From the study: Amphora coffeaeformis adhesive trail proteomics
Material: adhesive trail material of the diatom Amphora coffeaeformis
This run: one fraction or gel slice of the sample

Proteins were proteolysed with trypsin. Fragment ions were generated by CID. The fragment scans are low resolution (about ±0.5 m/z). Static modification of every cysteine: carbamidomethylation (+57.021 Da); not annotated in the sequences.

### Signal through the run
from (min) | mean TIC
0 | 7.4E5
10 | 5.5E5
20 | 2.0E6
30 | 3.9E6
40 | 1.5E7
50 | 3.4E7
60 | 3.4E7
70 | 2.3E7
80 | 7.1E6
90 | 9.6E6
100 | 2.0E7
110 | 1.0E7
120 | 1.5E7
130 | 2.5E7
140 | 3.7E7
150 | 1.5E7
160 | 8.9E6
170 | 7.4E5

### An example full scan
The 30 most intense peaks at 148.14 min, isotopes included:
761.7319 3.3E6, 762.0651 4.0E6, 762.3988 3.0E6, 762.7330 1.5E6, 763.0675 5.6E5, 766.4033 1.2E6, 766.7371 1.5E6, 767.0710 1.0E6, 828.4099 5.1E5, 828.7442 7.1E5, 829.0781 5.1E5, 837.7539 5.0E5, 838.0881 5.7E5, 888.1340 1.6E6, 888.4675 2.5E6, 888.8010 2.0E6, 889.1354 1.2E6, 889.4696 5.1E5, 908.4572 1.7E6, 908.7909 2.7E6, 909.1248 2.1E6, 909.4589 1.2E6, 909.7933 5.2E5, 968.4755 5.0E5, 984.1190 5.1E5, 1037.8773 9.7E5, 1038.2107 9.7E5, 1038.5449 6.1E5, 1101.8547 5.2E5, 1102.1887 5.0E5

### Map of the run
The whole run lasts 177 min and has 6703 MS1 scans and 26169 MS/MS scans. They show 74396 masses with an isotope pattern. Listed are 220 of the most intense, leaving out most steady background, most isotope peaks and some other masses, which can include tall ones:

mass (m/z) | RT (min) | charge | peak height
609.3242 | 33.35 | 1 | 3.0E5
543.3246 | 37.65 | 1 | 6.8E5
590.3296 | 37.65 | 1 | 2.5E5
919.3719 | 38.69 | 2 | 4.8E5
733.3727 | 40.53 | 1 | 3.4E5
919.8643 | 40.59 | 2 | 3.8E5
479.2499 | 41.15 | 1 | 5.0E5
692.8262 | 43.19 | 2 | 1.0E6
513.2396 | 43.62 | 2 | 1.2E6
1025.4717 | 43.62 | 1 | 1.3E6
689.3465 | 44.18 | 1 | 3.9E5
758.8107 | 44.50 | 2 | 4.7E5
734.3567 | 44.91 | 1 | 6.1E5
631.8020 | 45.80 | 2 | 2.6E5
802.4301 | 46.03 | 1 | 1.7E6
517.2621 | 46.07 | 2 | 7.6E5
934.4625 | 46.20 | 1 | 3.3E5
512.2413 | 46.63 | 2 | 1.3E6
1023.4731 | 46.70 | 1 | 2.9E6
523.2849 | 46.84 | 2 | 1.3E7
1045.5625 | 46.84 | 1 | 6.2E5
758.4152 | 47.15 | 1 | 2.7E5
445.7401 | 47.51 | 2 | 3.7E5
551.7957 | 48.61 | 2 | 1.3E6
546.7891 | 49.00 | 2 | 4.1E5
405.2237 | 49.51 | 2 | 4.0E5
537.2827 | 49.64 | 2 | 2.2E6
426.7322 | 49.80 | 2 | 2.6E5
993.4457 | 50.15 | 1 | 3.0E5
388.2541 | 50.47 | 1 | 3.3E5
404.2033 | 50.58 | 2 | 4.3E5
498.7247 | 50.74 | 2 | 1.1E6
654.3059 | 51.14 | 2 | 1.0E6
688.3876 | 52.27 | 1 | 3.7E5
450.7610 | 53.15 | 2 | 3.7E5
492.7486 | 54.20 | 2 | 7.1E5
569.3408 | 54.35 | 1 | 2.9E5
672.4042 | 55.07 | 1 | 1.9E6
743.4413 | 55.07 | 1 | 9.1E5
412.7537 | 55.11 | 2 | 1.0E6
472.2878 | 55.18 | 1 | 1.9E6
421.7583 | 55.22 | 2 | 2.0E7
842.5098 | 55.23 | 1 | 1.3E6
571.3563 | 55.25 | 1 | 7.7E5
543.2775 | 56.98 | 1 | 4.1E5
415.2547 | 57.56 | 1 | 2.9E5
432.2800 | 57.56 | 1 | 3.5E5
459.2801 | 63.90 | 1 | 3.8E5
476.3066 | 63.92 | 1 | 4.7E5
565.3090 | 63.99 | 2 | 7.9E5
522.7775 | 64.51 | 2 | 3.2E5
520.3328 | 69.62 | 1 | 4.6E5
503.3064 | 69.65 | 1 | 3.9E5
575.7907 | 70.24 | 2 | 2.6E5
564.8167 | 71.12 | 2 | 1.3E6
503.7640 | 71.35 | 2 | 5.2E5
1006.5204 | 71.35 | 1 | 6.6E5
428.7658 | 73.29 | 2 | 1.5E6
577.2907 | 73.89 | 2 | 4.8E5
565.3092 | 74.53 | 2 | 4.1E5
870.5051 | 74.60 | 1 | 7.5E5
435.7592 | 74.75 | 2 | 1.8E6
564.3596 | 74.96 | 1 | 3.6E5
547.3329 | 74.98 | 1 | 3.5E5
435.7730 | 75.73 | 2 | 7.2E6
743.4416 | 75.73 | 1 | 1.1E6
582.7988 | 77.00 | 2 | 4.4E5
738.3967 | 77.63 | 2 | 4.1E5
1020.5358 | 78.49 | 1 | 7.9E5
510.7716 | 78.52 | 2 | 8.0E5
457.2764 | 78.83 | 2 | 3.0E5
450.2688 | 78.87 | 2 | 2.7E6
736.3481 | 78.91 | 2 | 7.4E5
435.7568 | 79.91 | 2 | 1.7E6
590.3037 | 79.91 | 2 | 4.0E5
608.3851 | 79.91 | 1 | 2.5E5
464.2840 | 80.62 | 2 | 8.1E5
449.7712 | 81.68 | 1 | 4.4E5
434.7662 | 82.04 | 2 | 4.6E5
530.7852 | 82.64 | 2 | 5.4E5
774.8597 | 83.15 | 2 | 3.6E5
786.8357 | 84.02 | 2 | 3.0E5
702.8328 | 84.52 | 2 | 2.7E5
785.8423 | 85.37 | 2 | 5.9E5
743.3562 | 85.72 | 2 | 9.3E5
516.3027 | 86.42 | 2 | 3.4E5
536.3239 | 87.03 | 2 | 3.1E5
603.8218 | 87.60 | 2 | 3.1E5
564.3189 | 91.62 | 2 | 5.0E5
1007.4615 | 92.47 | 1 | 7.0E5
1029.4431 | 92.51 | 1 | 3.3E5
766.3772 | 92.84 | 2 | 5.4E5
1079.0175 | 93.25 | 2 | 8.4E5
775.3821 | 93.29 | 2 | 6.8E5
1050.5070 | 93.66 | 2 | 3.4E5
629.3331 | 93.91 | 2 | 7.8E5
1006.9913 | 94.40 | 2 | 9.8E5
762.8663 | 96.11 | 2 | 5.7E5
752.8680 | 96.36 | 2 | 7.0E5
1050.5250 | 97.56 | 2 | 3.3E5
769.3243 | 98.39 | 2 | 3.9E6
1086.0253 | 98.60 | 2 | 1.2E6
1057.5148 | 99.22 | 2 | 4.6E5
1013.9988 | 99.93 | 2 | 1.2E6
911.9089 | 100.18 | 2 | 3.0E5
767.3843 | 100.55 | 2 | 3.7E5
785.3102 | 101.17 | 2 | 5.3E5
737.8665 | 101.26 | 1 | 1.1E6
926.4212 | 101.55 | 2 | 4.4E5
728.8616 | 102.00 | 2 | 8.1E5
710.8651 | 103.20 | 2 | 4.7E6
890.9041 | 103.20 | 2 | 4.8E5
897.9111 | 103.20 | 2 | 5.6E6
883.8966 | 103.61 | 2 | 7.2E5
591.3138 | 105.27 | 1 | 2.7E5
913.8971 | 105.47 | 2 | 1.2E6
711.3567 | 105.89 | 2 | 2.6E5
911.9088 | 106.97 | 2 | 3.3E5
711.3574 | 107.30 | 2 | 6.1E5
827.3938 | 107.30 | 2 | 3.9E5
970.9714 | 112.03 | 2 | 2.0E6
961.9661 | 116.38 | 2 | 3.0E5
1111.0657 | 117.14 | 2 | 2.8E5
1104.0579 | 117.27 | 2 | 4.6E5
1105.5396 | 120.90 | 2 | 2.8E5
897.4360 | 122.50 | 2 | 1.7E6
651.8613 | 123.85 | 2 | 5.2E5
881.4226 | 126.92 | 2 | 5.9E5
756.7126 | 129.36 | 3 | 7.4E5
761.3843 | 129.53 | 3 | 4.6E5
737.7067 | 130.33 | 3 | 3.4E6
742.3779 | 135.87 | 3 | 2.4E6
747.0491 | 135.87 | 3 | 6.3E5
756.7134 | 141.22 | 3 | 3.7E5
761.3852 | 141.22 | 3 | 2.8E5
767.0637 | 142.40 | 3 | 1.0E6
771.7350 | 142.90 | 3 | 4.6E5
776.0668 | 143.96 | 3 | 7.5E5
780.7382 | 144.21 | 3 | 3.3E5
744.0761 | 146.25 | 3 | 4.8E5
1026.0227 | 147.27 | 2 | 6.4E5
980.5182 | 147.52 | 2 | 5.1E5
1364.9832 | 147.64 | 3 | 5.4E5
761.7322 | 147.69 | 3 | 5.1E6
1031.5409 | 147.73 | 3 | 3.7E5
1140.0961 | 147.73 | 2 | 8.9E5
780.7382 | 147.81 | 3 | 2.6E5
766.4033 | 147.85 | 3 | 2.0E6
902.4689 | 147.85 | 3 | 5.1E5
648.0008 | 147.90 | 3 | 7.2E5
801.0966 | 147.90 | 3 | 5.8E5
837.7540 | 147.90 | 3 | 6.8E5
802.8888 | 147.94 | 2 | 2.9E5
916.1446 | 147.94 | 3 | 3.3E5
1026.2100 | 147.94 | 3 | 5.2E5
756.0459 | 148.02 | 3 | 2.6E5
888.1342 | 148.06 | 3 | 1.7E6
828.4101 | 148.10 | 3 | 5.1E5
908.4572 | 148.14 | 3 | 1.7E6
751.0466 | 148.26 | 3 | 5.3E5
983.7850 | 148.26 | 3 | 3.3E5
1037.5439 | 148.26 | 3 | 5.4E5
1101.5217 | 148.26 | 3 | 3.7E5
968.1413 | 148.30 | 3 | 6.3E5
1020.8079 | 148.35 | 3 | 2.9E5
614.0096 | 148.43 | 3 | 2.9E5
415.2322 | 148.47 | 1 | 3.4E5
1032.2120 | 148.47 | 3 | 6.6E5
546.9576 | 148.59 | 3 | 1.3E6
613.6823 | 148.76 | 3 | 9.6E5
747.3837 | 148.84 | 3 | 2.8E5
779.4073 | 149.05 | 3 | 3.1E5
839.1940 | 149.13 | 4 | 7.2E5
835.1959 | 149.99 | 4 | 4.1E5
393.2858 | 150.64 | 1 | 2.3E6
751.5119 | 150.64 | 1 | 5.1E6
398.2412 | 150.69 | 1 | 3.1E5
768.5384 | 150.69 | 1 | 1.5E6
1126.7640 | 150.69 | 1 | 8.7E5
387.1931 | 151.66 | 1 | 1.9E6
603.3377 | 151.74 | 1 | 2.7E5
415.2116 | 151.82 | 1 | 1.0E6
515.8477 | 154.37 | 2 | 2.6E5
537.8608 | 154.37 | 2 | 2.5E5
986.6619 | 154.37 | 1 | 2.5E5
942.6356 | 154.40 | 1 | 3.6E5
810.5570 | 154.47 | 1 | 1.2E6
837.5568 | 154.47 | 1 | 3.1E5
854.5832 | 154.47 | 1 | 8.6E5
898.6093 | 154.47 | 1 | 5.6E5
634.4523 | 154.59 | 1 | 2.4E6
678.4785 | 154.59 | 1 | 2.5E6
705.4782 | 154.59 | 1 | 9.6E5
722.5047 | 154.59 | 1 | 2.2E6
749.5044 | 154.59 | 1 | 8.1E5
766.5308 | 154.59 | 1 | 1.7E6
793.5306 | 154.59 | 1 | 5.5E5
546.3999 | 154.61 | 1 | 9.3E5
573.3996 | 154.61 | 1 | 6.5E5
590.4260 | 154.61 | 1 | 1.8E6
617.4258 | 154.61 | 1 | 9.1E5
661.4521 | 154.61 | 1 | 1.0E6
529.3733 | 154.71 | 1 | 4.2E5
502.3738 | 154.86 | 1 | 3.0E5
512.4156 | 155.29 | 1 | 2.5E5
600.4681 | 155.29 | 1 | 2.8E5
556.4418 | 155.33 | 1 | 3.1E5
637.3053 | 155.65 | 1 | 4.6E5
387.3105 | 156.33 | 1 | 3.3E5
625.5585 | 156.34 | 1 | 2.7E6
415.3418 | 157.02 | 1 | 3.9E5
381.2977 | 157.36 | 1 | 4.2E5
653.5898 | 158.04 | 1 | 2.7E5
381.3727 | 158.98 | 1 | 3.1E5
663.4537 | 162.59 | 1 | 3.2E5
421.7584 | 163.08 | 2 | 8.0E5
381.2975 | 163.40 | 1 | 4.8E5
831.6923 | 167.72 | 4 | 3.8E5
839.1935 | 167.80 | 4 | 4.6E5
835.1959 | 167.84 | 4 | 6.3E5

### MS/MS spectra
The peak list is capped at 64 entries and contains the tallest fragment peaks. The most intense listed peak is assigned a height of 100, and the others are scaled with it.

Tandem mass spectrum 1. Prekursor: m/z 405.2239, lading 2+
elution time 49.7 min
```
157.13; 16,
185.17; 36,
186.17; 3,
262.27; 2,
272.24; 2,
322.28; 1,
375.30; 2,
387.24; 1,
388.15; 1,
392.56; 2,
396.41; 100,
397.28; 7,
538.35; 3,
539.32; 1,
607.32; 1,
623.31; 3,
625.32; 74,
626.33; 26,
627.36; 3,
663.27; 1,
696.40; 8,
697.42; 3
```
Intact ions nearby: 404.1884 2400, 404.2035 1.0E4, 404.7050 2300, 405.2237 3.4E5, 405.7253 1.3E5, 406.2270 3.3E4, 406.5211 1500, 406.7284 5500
Fragment matches: 375.30 y3 | 538.35 y4 | 625.32 y5 | 696.40 y6 | 185.17 b2 | 272.24 b3 | 607.32 y5-18 | 157.13 a2 | 396.41 precursor-18^2+ | 539.32 y4 iso1 | 626.33 y5 iso1 | 697.42 y6 iso1
Proposed sequence: LASYLDK - 99%
Source protein: Keratin, type I cytoskeletal 10 (KRT10, P13645, Homo sapiens) (or a close relative), a common contaminant

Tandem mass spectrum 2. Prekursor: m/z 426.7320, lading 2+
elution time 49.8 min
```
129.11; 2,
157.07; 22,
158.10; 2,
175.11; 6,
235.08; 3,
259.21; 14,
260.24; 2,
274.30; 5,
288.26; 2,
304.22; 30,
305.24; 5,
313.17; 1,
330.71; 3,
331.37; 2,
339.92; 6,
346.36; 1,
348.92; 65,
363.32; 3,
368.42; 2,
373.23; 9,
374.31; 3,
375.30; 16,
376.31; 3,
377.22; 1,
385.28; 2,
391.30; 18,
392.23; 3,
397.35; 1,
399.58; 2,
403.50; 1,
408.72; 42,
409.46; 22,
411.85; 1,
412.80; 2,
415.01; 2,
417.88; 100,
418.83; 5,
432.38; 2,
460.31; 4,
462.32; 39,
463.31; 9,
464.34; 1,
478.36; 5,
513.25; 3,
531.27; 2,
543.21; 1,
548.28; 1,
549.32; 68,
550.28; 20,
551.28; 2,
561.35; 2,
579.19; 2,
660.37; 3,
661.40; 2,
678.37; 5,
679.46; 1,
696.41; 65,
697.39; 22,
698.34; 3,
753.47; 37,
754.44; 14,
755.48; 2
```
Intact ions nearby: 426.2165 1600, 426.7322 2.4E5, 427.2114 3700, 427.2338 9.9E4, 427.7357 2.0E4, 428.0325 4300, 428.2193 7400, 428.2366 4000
Fragment matches: 175.11 y1 | 274.30 y2 | 375.30 y3 | 462.32 y4 | 549.32 y5 | 696.41 y6 | 348.92 y6^2+ | 753.47 y7 | 157.07 b2 | 304.22 b3 | 391.30 b4 | 478.36 b5 | 579.19 b6 | 373.23 b4-18 | 460.31 b5-18 | 561.35 b6-18 | 660.37 b7-18 | 363.32 a4 | 417.88 precursor-18^2+ | 374.31 b4-18 iso1 | 376.31 y3 iso1 | 392.23 b4 iso1 | 463.31 y4 iso1 | 550.28 y5 iso1 | 661.40 b7-18 iso1 | 697.39 y6 iso1 | 754.44 y7 iso1
Proposed sequence: VGFSSTVR - 99%
Source protein: VWFD domain-containing protein (A0A516EZ45)

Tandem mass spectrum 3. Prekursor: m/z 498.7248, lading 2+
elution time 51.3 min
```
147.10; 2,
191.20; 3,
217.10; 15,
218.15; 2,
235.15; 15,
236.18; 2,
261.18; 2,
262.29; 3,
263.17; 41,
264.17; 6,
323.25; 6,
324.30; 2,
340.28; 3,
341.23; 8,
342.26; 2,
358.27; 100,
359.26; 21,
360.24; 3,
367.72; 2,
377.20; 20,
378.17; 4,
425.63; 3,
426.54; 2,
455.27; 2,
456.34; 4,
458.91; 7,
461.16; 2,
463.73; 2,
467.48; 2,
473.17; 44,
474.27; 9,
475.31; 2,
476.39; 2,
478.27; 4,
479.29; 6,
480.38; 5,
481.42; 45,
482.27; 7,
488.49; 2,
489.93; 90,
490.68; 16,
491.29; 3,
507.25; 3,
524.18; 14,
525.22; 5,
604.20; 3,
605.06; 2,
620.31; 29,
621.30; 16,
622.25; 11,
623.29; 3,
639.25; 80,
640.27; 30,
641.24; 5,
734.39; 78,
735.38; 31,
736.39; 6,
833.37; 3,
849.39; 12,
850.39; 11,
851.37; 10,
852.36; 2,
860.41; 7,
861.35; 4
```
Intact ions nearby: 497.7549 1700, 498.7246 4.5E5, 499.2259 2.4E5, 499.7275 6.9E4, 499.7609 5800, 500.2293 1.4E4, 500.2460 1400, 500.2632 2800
Fragment matches: 147.10 y1 | 261.18 y2 | 358.27 y3 | 473.17 y4 | 620.31 y5 | 734.39 y6 | 367.72 y6^2+ | 849.39 y7 | 263.17 b2 | 377.20 b3 | 524.18 b4 | 639.25 b5 | 850.39 b7 | 340.28 y3-18 | 341.23 y3-17 | 455.27 y4-18 | 456.34 y4-17 | 507.25 b4-17 | 833.37 b7-17 | 235.15 a2 | 489.93 precursor-18^2+ | 378.17 b3 iso1 | 474.27 y4 iso1 | 525.22 b4 iso1 | 640.27 b5 iso1 | 735.38 y6 iso1
Proposed sequence: FDNFDPNK - 99%
Source protein: VWFD domain-containing protein (A0A516EZ46)

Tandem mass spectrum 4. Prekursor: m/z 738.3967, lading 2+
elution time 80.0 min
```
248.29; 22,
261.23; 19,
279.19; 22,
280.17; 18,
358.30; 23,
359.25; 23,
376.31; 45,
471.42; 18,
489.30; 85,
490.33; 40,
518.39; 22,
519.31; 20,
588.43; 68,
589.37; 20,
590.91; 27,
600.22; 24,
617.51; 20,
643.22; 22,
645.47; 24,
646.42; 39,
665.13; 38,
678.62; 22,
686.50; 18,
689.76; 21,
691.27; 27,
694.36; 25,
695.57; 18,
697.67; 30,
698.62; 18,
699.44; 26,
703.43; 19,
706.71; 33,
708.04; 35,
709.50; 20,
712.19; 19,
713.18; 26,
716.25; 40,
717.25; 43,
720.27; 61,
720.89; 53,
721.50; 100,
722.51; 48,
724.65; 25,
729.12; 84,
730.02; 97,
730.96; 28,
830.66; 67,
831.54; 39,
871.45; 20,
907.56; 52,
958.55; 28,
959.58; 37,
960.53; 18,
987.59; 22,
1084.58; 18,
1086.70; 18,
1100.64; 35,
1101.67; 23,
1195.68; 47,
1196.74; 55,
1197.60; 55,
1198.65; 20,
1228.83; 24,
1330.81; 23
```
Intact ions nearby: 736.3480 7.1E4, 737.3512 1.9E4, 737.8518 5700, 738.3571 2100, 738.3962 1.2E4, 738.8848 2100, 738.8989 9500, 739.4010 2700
Fragment matches: 248.29 y2 | 376.31 y3 | 489.30 y4 | 588.43 y5 | 830.66 y7 | 958.55 y8 | 1086.70 y9 | 665.13 y11^2+ | 261.23 b2 | 518.39 b4 | 646.42 b5 | 987.59 b8 | 1100.64 b9 | 1228.83 b10 | 358.30 y3-18 | 699.44 y6-17 | 871.45 b7-17 | 729.12 precursor-18^2+ | 589.37 y5 iso1 | 831.54 y7 iso1 | 1101.67 b9 iso1
Proposed sequence: FLEQQNQVLQTK - 99%
Source protein: Keratin, type II cytoskeletal 1 (KRT1, P04264, Homo sapiens) (or a close relative), a common contaminant

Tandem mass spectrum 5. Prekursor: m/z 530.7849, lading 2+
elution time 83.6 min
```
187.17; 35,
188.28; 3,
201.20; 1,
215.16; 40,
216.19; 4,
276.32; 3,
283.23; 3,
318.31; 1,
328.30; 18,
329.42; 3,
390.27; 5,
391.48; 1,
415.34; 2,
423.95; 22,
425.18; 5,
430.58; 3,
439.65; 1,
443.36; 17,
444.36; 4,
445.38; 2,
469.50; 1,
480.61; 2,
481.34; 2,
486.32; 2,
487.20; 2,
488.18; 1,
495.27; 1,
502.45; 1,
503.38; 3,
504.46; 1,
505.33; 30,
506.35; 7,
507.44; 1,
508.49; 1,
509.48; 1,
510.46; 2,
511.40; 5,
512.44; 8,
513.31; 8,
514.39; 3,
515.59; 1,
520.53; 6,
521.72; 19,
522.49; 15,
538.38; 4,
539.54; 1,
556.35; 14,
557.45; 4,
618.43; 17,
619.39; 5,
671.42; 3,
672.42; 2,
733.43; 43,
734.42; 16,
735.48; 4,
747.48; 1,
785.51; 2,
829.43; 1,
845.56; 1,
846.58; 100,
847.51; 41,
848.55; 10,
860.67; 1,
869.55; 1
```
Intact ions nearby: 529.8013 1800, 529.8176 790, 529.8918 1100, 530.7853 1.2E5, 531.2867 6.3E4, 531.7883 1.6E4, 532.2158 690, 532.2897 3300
Fragment matches: 276.32 y2 | 390.27 y3 | 505.33 y4 | 618.43 y5 | 733.43 y6 | 846.58 y7 | 423.95 y7^2+ | 215.16 b2 | 328.30 b3 | 443.36 b4 | 556.35 b5 | 671.42 b6 | 538.38 b5-18 | 187.17 a2 | 521.72 precursor-18^2+ | 444.36 b4 iso1 | 506.35 y4 iso1 | 539.54 b5-18 iso1 | 557.45 b5 iso1 | 619.39 y5 iso1 | 734.42 y6 iso1 | 847.51 y7 iso1
Proposed sequence: TLLDIDNTR - 99%
Source protein: Keratin, type I cytoskeletal 9 (KRT9, P35527, Homo sapiens) (or a close relative), a common contaminant

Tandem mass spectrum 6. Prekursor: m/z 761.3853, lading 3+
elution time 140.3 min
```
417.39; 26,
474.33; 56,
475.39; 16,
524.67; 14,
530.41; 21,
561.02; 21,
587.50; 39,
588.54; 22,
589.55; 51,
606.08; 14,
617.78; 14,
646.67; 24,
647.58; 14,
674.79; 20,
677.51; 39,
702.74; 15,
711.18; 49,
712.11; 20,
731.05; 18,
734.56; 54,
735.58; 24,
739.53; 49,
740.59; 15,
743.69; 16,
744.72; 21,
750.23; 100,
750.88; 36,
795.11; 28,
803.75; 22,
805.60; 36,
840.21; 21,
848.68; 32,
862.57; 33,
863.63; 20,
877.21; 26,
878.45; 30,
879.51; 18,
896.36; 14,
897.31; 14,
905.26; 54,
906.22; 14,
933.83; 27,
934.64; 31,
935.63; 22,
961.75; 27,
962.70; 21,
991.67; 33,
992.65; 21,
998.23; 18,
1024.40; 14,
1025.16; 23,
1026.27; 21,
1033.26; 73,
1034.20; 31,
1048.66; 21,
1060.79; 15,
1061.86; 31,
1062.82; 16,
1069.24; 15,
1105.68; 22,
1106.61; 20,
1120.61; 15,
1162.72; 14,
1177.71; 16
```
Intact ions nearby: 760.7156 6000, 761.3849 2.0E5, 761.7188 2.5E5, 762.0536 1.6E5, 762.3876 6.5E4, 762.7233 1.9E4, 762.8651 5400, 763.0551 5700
Fragment matches: 934.64 y9 | 991.67 y10 | 1048.66 y11 | 1105.68 y12 | 1162.72 y13 | 961.75 y21^2+ | 848.68 b8 | 1120.61 b11 | 561.02 b11^2+ | 1177.71 b12 | 589.55 b12^2+ | 646.67 b14^2+ | 674.79 y15^2+ or b15^2+ | 1106.61 y12 iso1
Proposed sequence: K[+14.0157]M[+15.9949]ATVVTSSGQGGGGSVTTAANE[+14.0157]K - 65%; else K[+14.0157]M[+15.9949]ATVVTSSGQGGGGSVTTAANEK[+14.0157] - 5%
The peaks do not settle the modification site.
Source protein: Sodium/calcium exchanger membrane region domain-containing protein (ACOF00016_LOCUS10378, A0A7S3L734), if the peptide is right

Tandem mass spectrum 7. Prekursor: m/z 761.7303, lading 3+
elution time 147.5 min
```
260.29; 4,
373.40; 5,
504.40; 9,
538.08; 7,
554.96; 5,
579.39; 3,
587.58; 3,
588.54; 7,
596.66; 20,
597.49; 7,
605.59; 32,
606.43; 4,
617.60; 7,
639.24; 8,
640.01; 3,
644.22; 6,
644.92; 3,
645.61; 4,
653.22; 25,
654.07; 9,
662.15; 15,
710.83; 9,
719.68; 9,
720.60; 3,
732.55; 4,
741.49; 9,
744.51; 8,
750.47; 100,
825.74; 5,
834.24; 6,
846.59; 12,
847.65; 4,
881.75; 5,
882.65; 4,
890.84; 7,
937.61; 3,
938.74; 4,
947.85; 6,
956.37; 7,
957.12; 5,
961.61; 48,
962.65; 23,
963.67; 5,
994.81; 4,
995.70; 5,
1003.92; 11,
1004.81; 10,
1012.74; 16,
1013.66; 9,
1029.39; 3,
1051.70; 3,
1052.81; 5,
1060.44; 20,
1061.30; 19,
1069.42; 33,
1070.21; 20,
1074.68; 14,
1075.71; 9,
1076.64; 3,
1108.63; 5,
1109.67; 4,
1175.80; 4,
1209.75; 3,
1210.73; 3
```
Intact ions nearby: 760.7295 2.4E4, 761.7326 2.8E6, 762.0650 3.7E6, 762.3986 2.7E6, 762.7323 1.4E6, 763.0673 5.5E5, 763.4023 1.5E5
Fragment matches: 260.29 y2 | 373.40 y3 | 504.40 y4 | 617.60 y5 | 732.55 y6 | 846.59 y7 | 961.61 y8 | 1074.68 y9 | 1175.80 y10 | 588.54 y10^2+ | 645.61 y11^2+ | 1029.39 y18^2+ | 937.61 b8 | 1108.63 b10 | 554.96 b10^2+ | 1209.75 b11 | 605.59 b11^2+ | 662.15 b12^2+ | 719.68 b13^2+ | 834.24 b15^2+ | 1012.74 b18^2+ | 1069.42 b19^2+ | 596.66 b11-18^2+ | 710.83 b13-18^2+ or b13-17^2+ | 1003.92 b18-18^2+ or b18-17^2+ | 847.65 y7 iso1 | 962.65 y8 iso1 | 1075.71 y9 iso1 | 1109.67 b10 iso1
Proposed sequence: IITHPNFNGNTLDNDIMLIK - 99%
Source protein: Trypsin (P00761, Sus scrofa), a common contaminant

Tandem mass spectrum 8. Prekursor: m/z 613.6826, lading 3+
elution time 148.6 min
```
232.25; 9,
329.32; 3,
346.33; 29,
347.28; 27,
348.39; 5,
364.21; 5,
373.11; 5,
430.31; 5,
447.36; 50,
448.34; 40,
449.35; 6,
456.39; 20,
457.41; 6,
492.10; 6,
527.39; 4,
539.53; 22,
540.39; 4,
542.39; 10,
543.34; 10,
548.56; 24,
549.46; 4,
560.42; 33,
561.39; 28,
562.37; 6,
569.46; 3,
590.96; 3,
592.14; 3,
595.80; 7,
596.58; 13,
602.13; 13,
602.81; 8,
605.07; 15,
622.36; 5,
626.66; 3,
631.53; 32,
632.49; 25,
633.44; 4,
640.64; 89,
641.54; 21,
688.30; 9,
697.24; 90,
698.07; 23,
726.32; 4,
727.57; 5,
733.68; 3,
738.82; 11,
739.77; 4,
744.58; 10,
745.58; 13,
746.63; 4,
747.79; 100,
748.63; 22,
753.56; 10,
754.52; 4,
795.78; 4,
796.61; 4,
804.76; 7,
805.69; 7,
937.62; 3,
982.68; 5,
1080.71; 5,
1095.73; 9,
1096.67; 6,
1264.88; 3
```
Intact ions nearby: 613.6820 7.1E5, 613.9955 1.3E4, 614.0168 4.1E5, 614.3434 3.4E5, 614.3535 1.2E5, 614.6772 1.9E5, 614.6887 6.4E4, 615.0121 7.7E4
Fragment matches: 232.25 y2 | 346.33 y3 | 447.36 y4 | 560.42 y5 | 631.53 y6 | 744.58 y7 | 456.39 b4 | 982.68 b9 | 492.10 b9^2+ | 1095.73 b10 | 548.56 b10^2+ | 605.07 b11^2+ | 640.64 b12^2+ | 697.24 b13^2+ | 747.79 b14^2+ | 804.76 b15^2+ | 329.32 y3-17 | 430.31 y4-17 | 542.39 y5-18 | 543.34 y5-17 | 727.57 y7-17 | 539.53 b10-18^2+ | 688.30 b13-18^2+ | 738.82 b14-18^2+ | 457.41 b4 iso1 | 1096.67 b10 iso1
Proposed sequence: KVDLPDNLSIIALTNGR - 99%
Source protein: VWFD domain-containing protein (A0A516EZ61)

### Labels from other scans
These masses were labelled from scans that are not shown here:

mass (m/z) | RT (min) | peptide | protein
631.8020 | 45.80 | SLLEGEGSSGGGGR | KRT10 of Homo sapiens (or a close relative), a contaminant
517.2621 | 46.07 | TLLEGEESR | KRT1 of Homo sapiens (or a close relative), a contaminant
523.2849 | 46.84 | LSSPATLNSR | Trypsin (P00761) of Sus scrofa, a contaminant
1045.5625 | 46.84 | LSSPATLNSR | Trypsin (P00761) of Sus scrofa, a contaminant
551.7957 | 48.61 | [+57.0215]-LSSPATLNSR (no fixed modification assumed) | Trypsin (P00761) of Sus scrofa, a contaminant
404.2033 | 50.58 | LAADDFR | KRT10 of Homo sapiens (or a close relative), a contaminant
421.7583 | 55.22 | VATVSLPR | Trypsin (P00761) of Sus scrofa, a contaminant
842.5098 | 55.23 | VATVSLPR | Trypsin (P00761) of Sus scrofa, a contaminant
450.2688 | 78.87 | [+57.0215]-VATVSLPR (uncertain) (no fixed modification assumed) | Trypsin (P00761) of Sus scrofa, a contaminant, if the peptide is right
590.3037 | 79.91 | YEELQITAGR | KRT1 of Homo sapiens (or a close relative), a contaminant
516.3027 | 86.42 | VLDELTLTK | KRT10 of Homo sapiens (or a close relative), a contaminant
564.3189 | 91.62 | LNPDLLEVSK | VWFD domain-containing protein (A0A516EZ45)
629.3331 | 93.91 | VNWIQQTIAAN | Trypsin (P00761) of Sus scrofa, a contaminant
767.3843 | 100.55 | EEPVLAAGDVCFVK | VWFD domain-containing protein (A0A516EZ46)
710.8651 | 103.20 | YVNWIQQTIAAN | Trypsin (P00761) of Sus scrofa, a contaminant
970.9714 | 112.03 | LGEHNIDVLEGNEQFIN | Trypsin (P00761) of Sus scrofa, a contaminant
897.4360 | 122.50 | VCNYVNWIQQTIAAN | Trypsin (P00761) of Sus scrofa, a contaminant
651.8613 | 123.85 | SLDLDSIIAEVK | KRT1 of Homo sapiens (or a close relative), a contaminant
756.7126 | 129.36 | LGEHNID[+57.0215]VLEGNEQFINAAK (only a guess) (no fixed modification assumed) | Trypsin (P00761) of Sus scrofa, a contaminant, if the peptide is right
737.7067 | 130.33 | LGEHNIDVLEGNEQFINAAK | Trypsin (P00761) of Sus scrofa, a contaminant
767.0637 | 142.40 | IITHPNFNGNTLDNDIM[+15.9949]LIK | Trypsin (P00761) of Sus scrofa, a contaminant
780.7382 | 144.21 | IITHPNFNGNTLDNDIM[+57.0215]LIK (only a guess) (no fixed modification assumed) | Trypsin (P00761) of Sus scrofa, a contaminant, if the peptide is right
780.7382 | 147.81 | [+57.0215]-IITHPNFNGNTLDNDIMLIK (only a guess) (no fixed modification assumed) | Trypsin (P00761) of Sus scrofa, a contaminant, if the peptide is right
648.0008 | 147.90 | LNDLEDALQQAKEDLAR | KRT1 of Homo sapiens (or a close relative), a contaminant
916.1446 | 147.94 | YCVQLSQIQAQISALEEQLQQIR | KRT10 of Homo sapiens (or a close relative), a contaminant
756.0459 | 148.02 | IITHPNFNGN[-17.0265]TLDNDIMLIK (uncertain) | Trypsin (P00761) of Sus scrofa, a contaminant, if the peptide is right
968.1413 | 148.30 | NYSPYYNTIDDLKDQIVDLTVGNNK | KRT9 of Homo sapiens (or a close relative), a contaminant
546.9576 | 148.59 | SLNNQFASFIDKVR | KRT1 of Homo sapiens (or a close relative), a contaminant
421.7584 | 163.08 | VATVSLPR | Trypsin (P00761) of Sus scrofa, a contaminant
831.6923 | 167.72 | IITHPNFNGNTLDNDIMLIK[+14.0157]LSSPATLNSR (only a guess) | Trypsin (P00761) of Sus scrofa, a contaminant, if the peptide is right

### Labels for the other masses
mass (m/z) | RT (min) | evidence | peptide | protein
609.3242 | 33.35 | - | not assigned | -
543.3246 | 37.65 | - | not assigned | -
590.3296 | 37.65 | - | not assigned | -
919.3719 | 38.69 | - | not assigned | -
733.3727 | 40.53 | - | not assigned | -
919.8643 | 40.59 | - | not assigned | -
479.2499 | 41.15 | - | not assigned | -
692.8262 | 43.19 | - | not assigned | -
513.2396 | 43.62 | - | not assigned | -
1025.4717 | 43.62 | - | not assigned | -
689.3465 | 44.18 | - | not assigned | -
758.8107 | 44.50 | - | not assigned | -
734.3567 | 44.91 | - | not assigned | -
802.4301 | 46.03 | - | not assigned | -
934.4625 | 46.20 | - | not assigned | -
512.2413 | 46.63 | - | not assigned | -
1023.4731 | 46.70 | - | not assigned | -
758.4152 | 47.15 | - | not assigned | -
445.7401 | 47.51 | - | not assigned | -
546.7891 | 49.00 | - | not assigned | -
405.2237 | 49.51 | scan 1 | LASYLDK | KRT10 of Homo sapiens (or a close relative), a contaminant
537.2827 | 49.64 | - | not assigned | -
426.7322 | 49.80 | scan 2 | VGFSSTVR | VWFD domain-containing protein (A0A516EZ45)
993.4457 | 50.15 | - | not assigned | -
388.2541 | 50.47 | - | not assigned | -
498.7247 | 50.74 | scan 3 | FDNFDPNK | VWFD domain-containing protein (A0A516EZ46)
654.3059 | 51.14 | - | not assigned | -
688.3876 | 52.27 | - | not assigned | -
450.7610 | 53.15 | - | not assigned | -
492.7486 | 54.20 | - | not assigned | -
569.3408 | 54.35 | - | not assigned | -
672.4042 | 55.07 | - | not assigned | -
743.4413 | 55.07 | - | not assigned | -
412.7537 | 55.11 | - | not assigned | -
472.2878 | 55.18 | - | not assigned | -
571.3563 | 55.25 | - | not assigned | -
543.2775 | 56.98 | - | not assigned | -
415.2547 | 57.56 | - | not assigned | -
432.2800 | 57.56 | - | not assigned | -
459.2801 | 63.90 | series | probably an ethoxylated polymer, one of a series 44.026 Da apart in neutral mass | -
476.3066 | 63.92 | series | probably an ethoxylated polymer, one of a series 44.026 Da apart in neutral mass | -
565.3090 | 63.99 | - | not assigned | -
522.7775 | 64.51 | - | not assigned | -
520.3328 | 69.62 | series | probably an ethoxylated polymer, one of a series 44.026 Da apart in neutral mass | -
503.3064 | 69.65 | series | probably an ethoxylated polymer, one of a series 44.026 Da apart in neutral mass | -
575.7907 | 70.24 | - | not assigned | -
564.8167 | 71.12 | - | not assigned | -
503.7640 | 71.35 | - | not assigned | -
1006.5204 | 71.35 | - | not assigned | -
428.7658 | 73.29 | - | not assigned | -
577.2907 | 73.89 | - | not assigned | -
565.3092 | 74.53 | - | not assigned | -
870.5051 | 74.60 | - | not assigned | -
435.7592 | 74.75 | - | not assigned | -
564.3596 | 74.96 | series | probably an ethoxylated polymer, one of a series 44.026 Da apart in neutral mass | -
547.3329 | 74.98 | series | probably an ethoxylated polymer, one of a series 44.026 Da apart in neutral mass | -
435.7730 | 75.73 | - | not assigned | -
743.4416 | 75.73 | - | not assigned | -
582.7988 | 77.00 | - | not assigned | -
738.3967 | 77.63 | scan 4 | FLEQQNQVLQTK | KRT1 of Homo sapiens (or a close relative), a contaminant
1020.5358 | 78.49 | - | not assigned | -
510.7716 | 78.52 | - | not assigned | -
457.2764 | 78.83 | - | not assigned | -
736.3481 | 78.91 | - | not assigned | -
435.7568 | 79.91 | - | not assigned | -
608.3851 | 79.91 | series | probably an ethoxylated polymer, one of a series 44.026 Da apart in neutral mass | -
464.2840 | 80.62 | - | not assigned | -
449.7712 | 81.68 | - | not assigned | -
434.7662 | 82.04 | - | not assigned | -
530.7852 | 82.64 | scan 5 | TLLDIDNTR | KRT9 of Homo sapiens (or a close relative), a contaminant
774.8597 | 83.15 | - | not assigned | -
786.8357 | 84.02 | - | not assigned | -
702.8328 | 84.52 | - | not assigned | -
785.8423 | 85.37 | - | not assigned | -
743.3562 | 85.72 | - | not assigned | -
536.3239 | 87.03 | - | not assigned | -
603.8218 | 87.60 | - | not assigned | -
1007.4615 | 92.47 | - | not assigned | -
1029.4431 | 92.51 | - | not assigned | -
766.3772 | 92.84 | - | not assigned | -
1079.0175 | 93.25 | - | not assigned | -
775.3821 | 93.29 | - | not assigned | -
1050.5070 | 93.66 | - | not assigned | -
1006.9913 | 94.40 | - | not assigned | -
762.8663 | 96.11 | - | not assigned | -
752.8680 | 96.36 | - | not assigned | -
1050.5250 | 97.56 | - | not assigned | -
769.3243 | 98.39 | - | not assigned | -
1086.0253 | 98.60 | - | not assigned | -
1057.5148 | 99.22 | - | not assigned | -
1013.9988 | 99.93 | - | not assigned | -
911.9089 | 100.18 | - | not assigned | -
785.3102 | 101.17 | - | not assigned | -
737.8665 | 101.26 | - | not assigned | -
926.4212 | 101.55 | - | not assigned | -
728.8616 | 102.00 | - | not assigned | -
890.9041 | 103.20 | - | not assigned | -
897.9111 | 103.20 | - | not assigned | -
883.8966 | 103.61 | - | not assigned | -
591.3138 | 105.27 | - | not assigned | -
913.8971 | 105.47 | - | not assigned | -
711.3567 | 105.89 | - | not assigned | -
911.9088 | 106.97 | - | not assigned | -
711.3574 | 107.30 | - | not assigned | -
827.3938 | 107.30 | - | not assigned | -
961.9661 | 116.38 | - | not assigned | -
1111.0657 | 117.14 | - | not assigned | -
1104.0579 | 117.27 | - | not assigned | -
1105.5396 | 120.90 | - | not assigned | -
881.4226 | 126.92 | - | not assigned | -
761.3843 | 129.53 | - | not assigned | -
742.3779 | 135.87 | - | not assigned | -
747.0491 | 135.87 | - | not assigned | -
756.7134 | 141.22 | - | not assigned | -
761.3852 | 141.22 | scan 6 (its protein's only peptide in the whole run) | K[+14.0157]M[+15.9949]ATVVTSSGQGGGGSVTTAANE[+14.0157]K (uncertain) | Sodium/calcium exchanger membrane region domain-containing protein (A0A7S3L734), if the peptide is right (rests on one peptide)
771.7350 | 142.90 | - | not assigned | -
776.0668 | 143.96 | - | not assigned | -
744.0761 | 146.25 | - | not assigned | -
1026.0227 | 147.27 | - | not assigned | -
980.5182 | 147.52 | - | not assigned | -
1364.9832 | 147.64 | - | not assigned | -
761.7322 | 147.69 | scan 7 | IITHPNFNGNTLDNDIMLIK | Trypsin (P00761) of Sus scrofa, a contaminant
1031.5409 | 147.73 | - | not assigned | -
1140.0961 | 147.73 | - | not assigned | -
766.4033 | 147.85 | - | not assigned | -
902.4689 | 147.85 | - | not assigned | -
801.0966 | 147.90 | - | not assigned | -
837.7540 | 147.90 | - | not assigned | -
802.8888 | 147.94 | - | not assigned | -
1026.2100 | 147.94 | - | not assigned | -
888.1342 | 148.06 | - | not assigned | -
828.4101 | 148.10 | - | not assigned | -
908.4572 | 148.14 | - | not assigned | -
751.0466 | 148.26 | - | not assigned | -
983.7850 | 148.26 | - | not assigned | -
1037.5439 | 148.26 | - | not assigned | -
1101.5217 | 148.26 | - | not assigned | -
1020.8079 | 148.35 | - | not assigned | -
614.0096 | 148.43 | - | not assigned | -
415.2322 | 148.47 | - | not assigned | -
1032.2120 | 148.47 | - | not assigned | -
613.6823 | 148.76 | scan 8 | KVDLPDNLSIIALTNGR | VWFD domain-containing protein (A0A516EZ61)
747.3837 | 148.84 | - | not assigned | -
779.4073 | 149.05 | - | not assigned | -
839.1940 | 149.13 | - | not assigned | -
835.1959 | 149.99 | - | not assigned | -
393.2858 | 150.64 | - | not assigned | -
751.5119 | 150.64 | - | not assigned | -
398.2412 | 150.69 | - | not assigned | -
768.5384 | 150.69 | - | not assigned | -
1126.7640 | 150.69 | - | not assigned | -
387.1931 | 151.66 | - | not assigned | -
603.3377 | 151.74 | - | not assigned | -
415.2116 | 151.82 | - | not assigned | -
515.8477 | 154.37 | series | probably an ethoxylated polymer, one of a series 44.026 Da apart in neutral mass | -
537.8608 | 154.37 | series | probably an ethoxylated polymer, one of a series 44.026 Da apart in neutral mass | -
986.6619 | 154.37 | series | probably an ethoxylated polymer, one of a series 44.026 Da apart in neutral mass | -
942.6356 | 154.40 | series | probably an ethoxylated polymer, one of a series 44.026 Da apart in neutral mass | -
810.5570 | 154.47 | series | probably an ethoxylated polymer, one of a series 44.026 Da apart in neutral mass | -
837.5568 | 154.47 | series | probably an ethoxylated polymer, one of a series 44.026 Da apart in neutral mass | -
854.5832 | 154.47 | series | probably an ethoxylated polymer, one of a series 44.026 Da apart in neutral mass | -
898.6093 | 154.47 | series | probably an ethoxylated polymer, one of a series 44.026 Da apart in neutral mass | -
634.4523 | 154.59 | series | probably an ethoxylated polymer, one of a series 44.026 Da apart in neutral mass | -
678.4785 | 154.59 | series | probably an ethoxylated polymer, one of a series 44.026 Da apart in neutral mass | -
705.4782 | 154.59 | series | probably an ethoxylated polymer, one of a series 44.026 Da apart in neutral mass | -
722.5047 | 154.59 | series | probably an ethoxylated polymer, one of a series 44.026 Da apart in neutral mass | -
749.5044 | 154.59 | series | probably an ethoxylated polymer, one of a series 44.026 Da apart in neutral mass | -
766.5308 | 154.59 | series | probably an ethoxylated polymer, one of a series 44.026 Da apart in neutral mass | -
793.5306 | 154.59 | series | probably an ethoxylated polymer, one of a series 44.026 Da apart in neutral mass | -
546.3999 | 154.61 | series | probably an ethoxylated polymer, one of a series 44.026 Da apart in neutral mass | -
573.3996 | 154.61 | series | probably an ethoxylated polymer, one of a series 44.026 Da apart in neutral mass | -
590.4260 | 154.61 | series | probably an ethoxylated polymer, one of a series 44.026 Da apart in neutral mass | -
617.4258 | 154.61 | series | probably an ethoxylated polymer, one of a series 44.026 Da apart in neutral mass | -
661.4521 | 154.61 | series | probably an ethoxylated polymer, one of a series 44.026 Da apart in neutral mass | -
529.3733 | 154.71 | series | probably an ethoxylated polymer, one of a series 44.026 Da apart in neutral mass | -
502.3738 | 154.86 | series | probably an ethoxylated polymer, one of a series 44.026 Da apart in neutral mass | -
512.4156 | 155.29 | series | probably an ethoxylated polymer, one of a series 44.026 Da apart in neutral mass | -
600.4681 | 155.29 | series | probably an ethoxylated polymer, one of a series 44.026 Da apart in neutral mass | -
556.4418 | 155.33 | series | probably an ethoxylated polymer, one of a series 44.026 Da apart in neutral mass | -
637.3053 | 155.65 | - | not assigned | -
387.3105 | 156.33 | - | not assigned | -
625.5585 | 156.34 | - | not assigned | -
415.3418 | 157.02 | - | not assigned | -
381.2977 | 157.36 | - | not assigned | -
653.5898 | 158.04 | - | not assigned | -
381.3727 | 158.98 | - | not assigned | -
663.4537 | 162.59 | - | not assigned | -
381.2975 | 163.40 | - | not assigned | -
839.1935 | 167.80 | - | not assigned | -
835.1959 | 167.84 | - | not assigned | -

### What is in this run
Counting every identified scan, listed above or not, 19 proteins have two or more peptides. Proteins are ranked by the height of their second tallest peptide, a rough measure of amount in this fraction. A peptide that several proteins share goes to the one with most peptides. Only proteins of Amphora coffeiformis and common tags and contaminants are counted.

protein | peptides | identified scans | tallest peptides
Trypsin (P00761, Sus scrofa), a common contaminant | 27 | 1475 | 2.0E7 1.3E7 5.1E6
Keratin, type II cytoskeletal 1 (KRT1, P04264, Homo sapiens), a common contaminant | 40 | 513 | 1.3E6 7.6E5 7.2E5
Keratin, type I cytoskeletal 9 (KRT9, P35527, Homo sapiens), a common contaminant | 26 | 307 | 6.3E5 5.4E5 5.2E5
Keratin, type I cytoskeletal 10 (KRT10, P13645, Homo sapiens), a common contaminant | 31 | 259 | 5.5E5 4.3E5 4.0E5
VWFD domain-containing protein (A0A516EZ46) | 7 | 89 | 1.1E6 3.7E5 9.2E4
VWFD domain-containing protein (A0A516EZ45) | 7 | 30 | 5.0E5 2.6E5 1.6E5
Albumin (ALB, P02769, Bos taurus), a common contaminant | 17 | 92 | 3.6E5 2.1E5 1.9E5
VWFD domain-containing protein (A0A516EZ61) | 9 | 94 | 9.6E5 1.9E5 1.8E5
Keratin, type II cytoskeletal 2 epidermal (KRT2, P35908, Homo sapiens), a common contaminant | 24 | 133 | 1.4E5 1.3E5 1.0E5
Nucleoprotein TPR/MLP1-2 domain-containing protein (ACOF00016_LOCUS17750, A0A7S3LEL3) | 3 | 6 | 9.2E4 9.1E4 2.3E4
Catalase (CAT, P00432, Bos taurus), a common contaminant | 2 | 11 | 1.9E5 5.7E4
Keratin, type I cytoskeletal 14 (KRT14, P02533, Homo sapiens), a common contaminant | 10 | 56 | 4.3E4 4.2E4 1.7E4
Keratin, type II cytoskeletal 5 (KRT5, P13647, Homo sapiens), a common contaminant | 7 | 27 | 4.5E4 4.0E4 3.5E4
Ubiquitin-like domain-containing protein (ACOF00016_LOCUS4076, A0A7S3P4E7) | 3 | 17 | 6.1E4 4.0E4 1.3E4
Dermcidin (DCD, P81605, Homo sapiens), a common contaminant | 2 | 12 | 6.3E4 1.9E4
VWFD domain-containing protein (A0A516EZ43) | 4 | 42 | 2.2E5 1.5E4 5900
VWFD domain-containing protein (A0A516EZ38) | 4 | 19 | 6.1E4 1.5E4 1.1E4
Keratin, type II cytoskeletal 6A (KRT6A, P02538, Homo sapiens), a common contaminant | 4 | 7 | 9800 8600 7100
Heat shock protein 70 (ACOF00016_LOCUS4304, A0A7S3KZX9) | 2 | 3 | 1.8E4 8600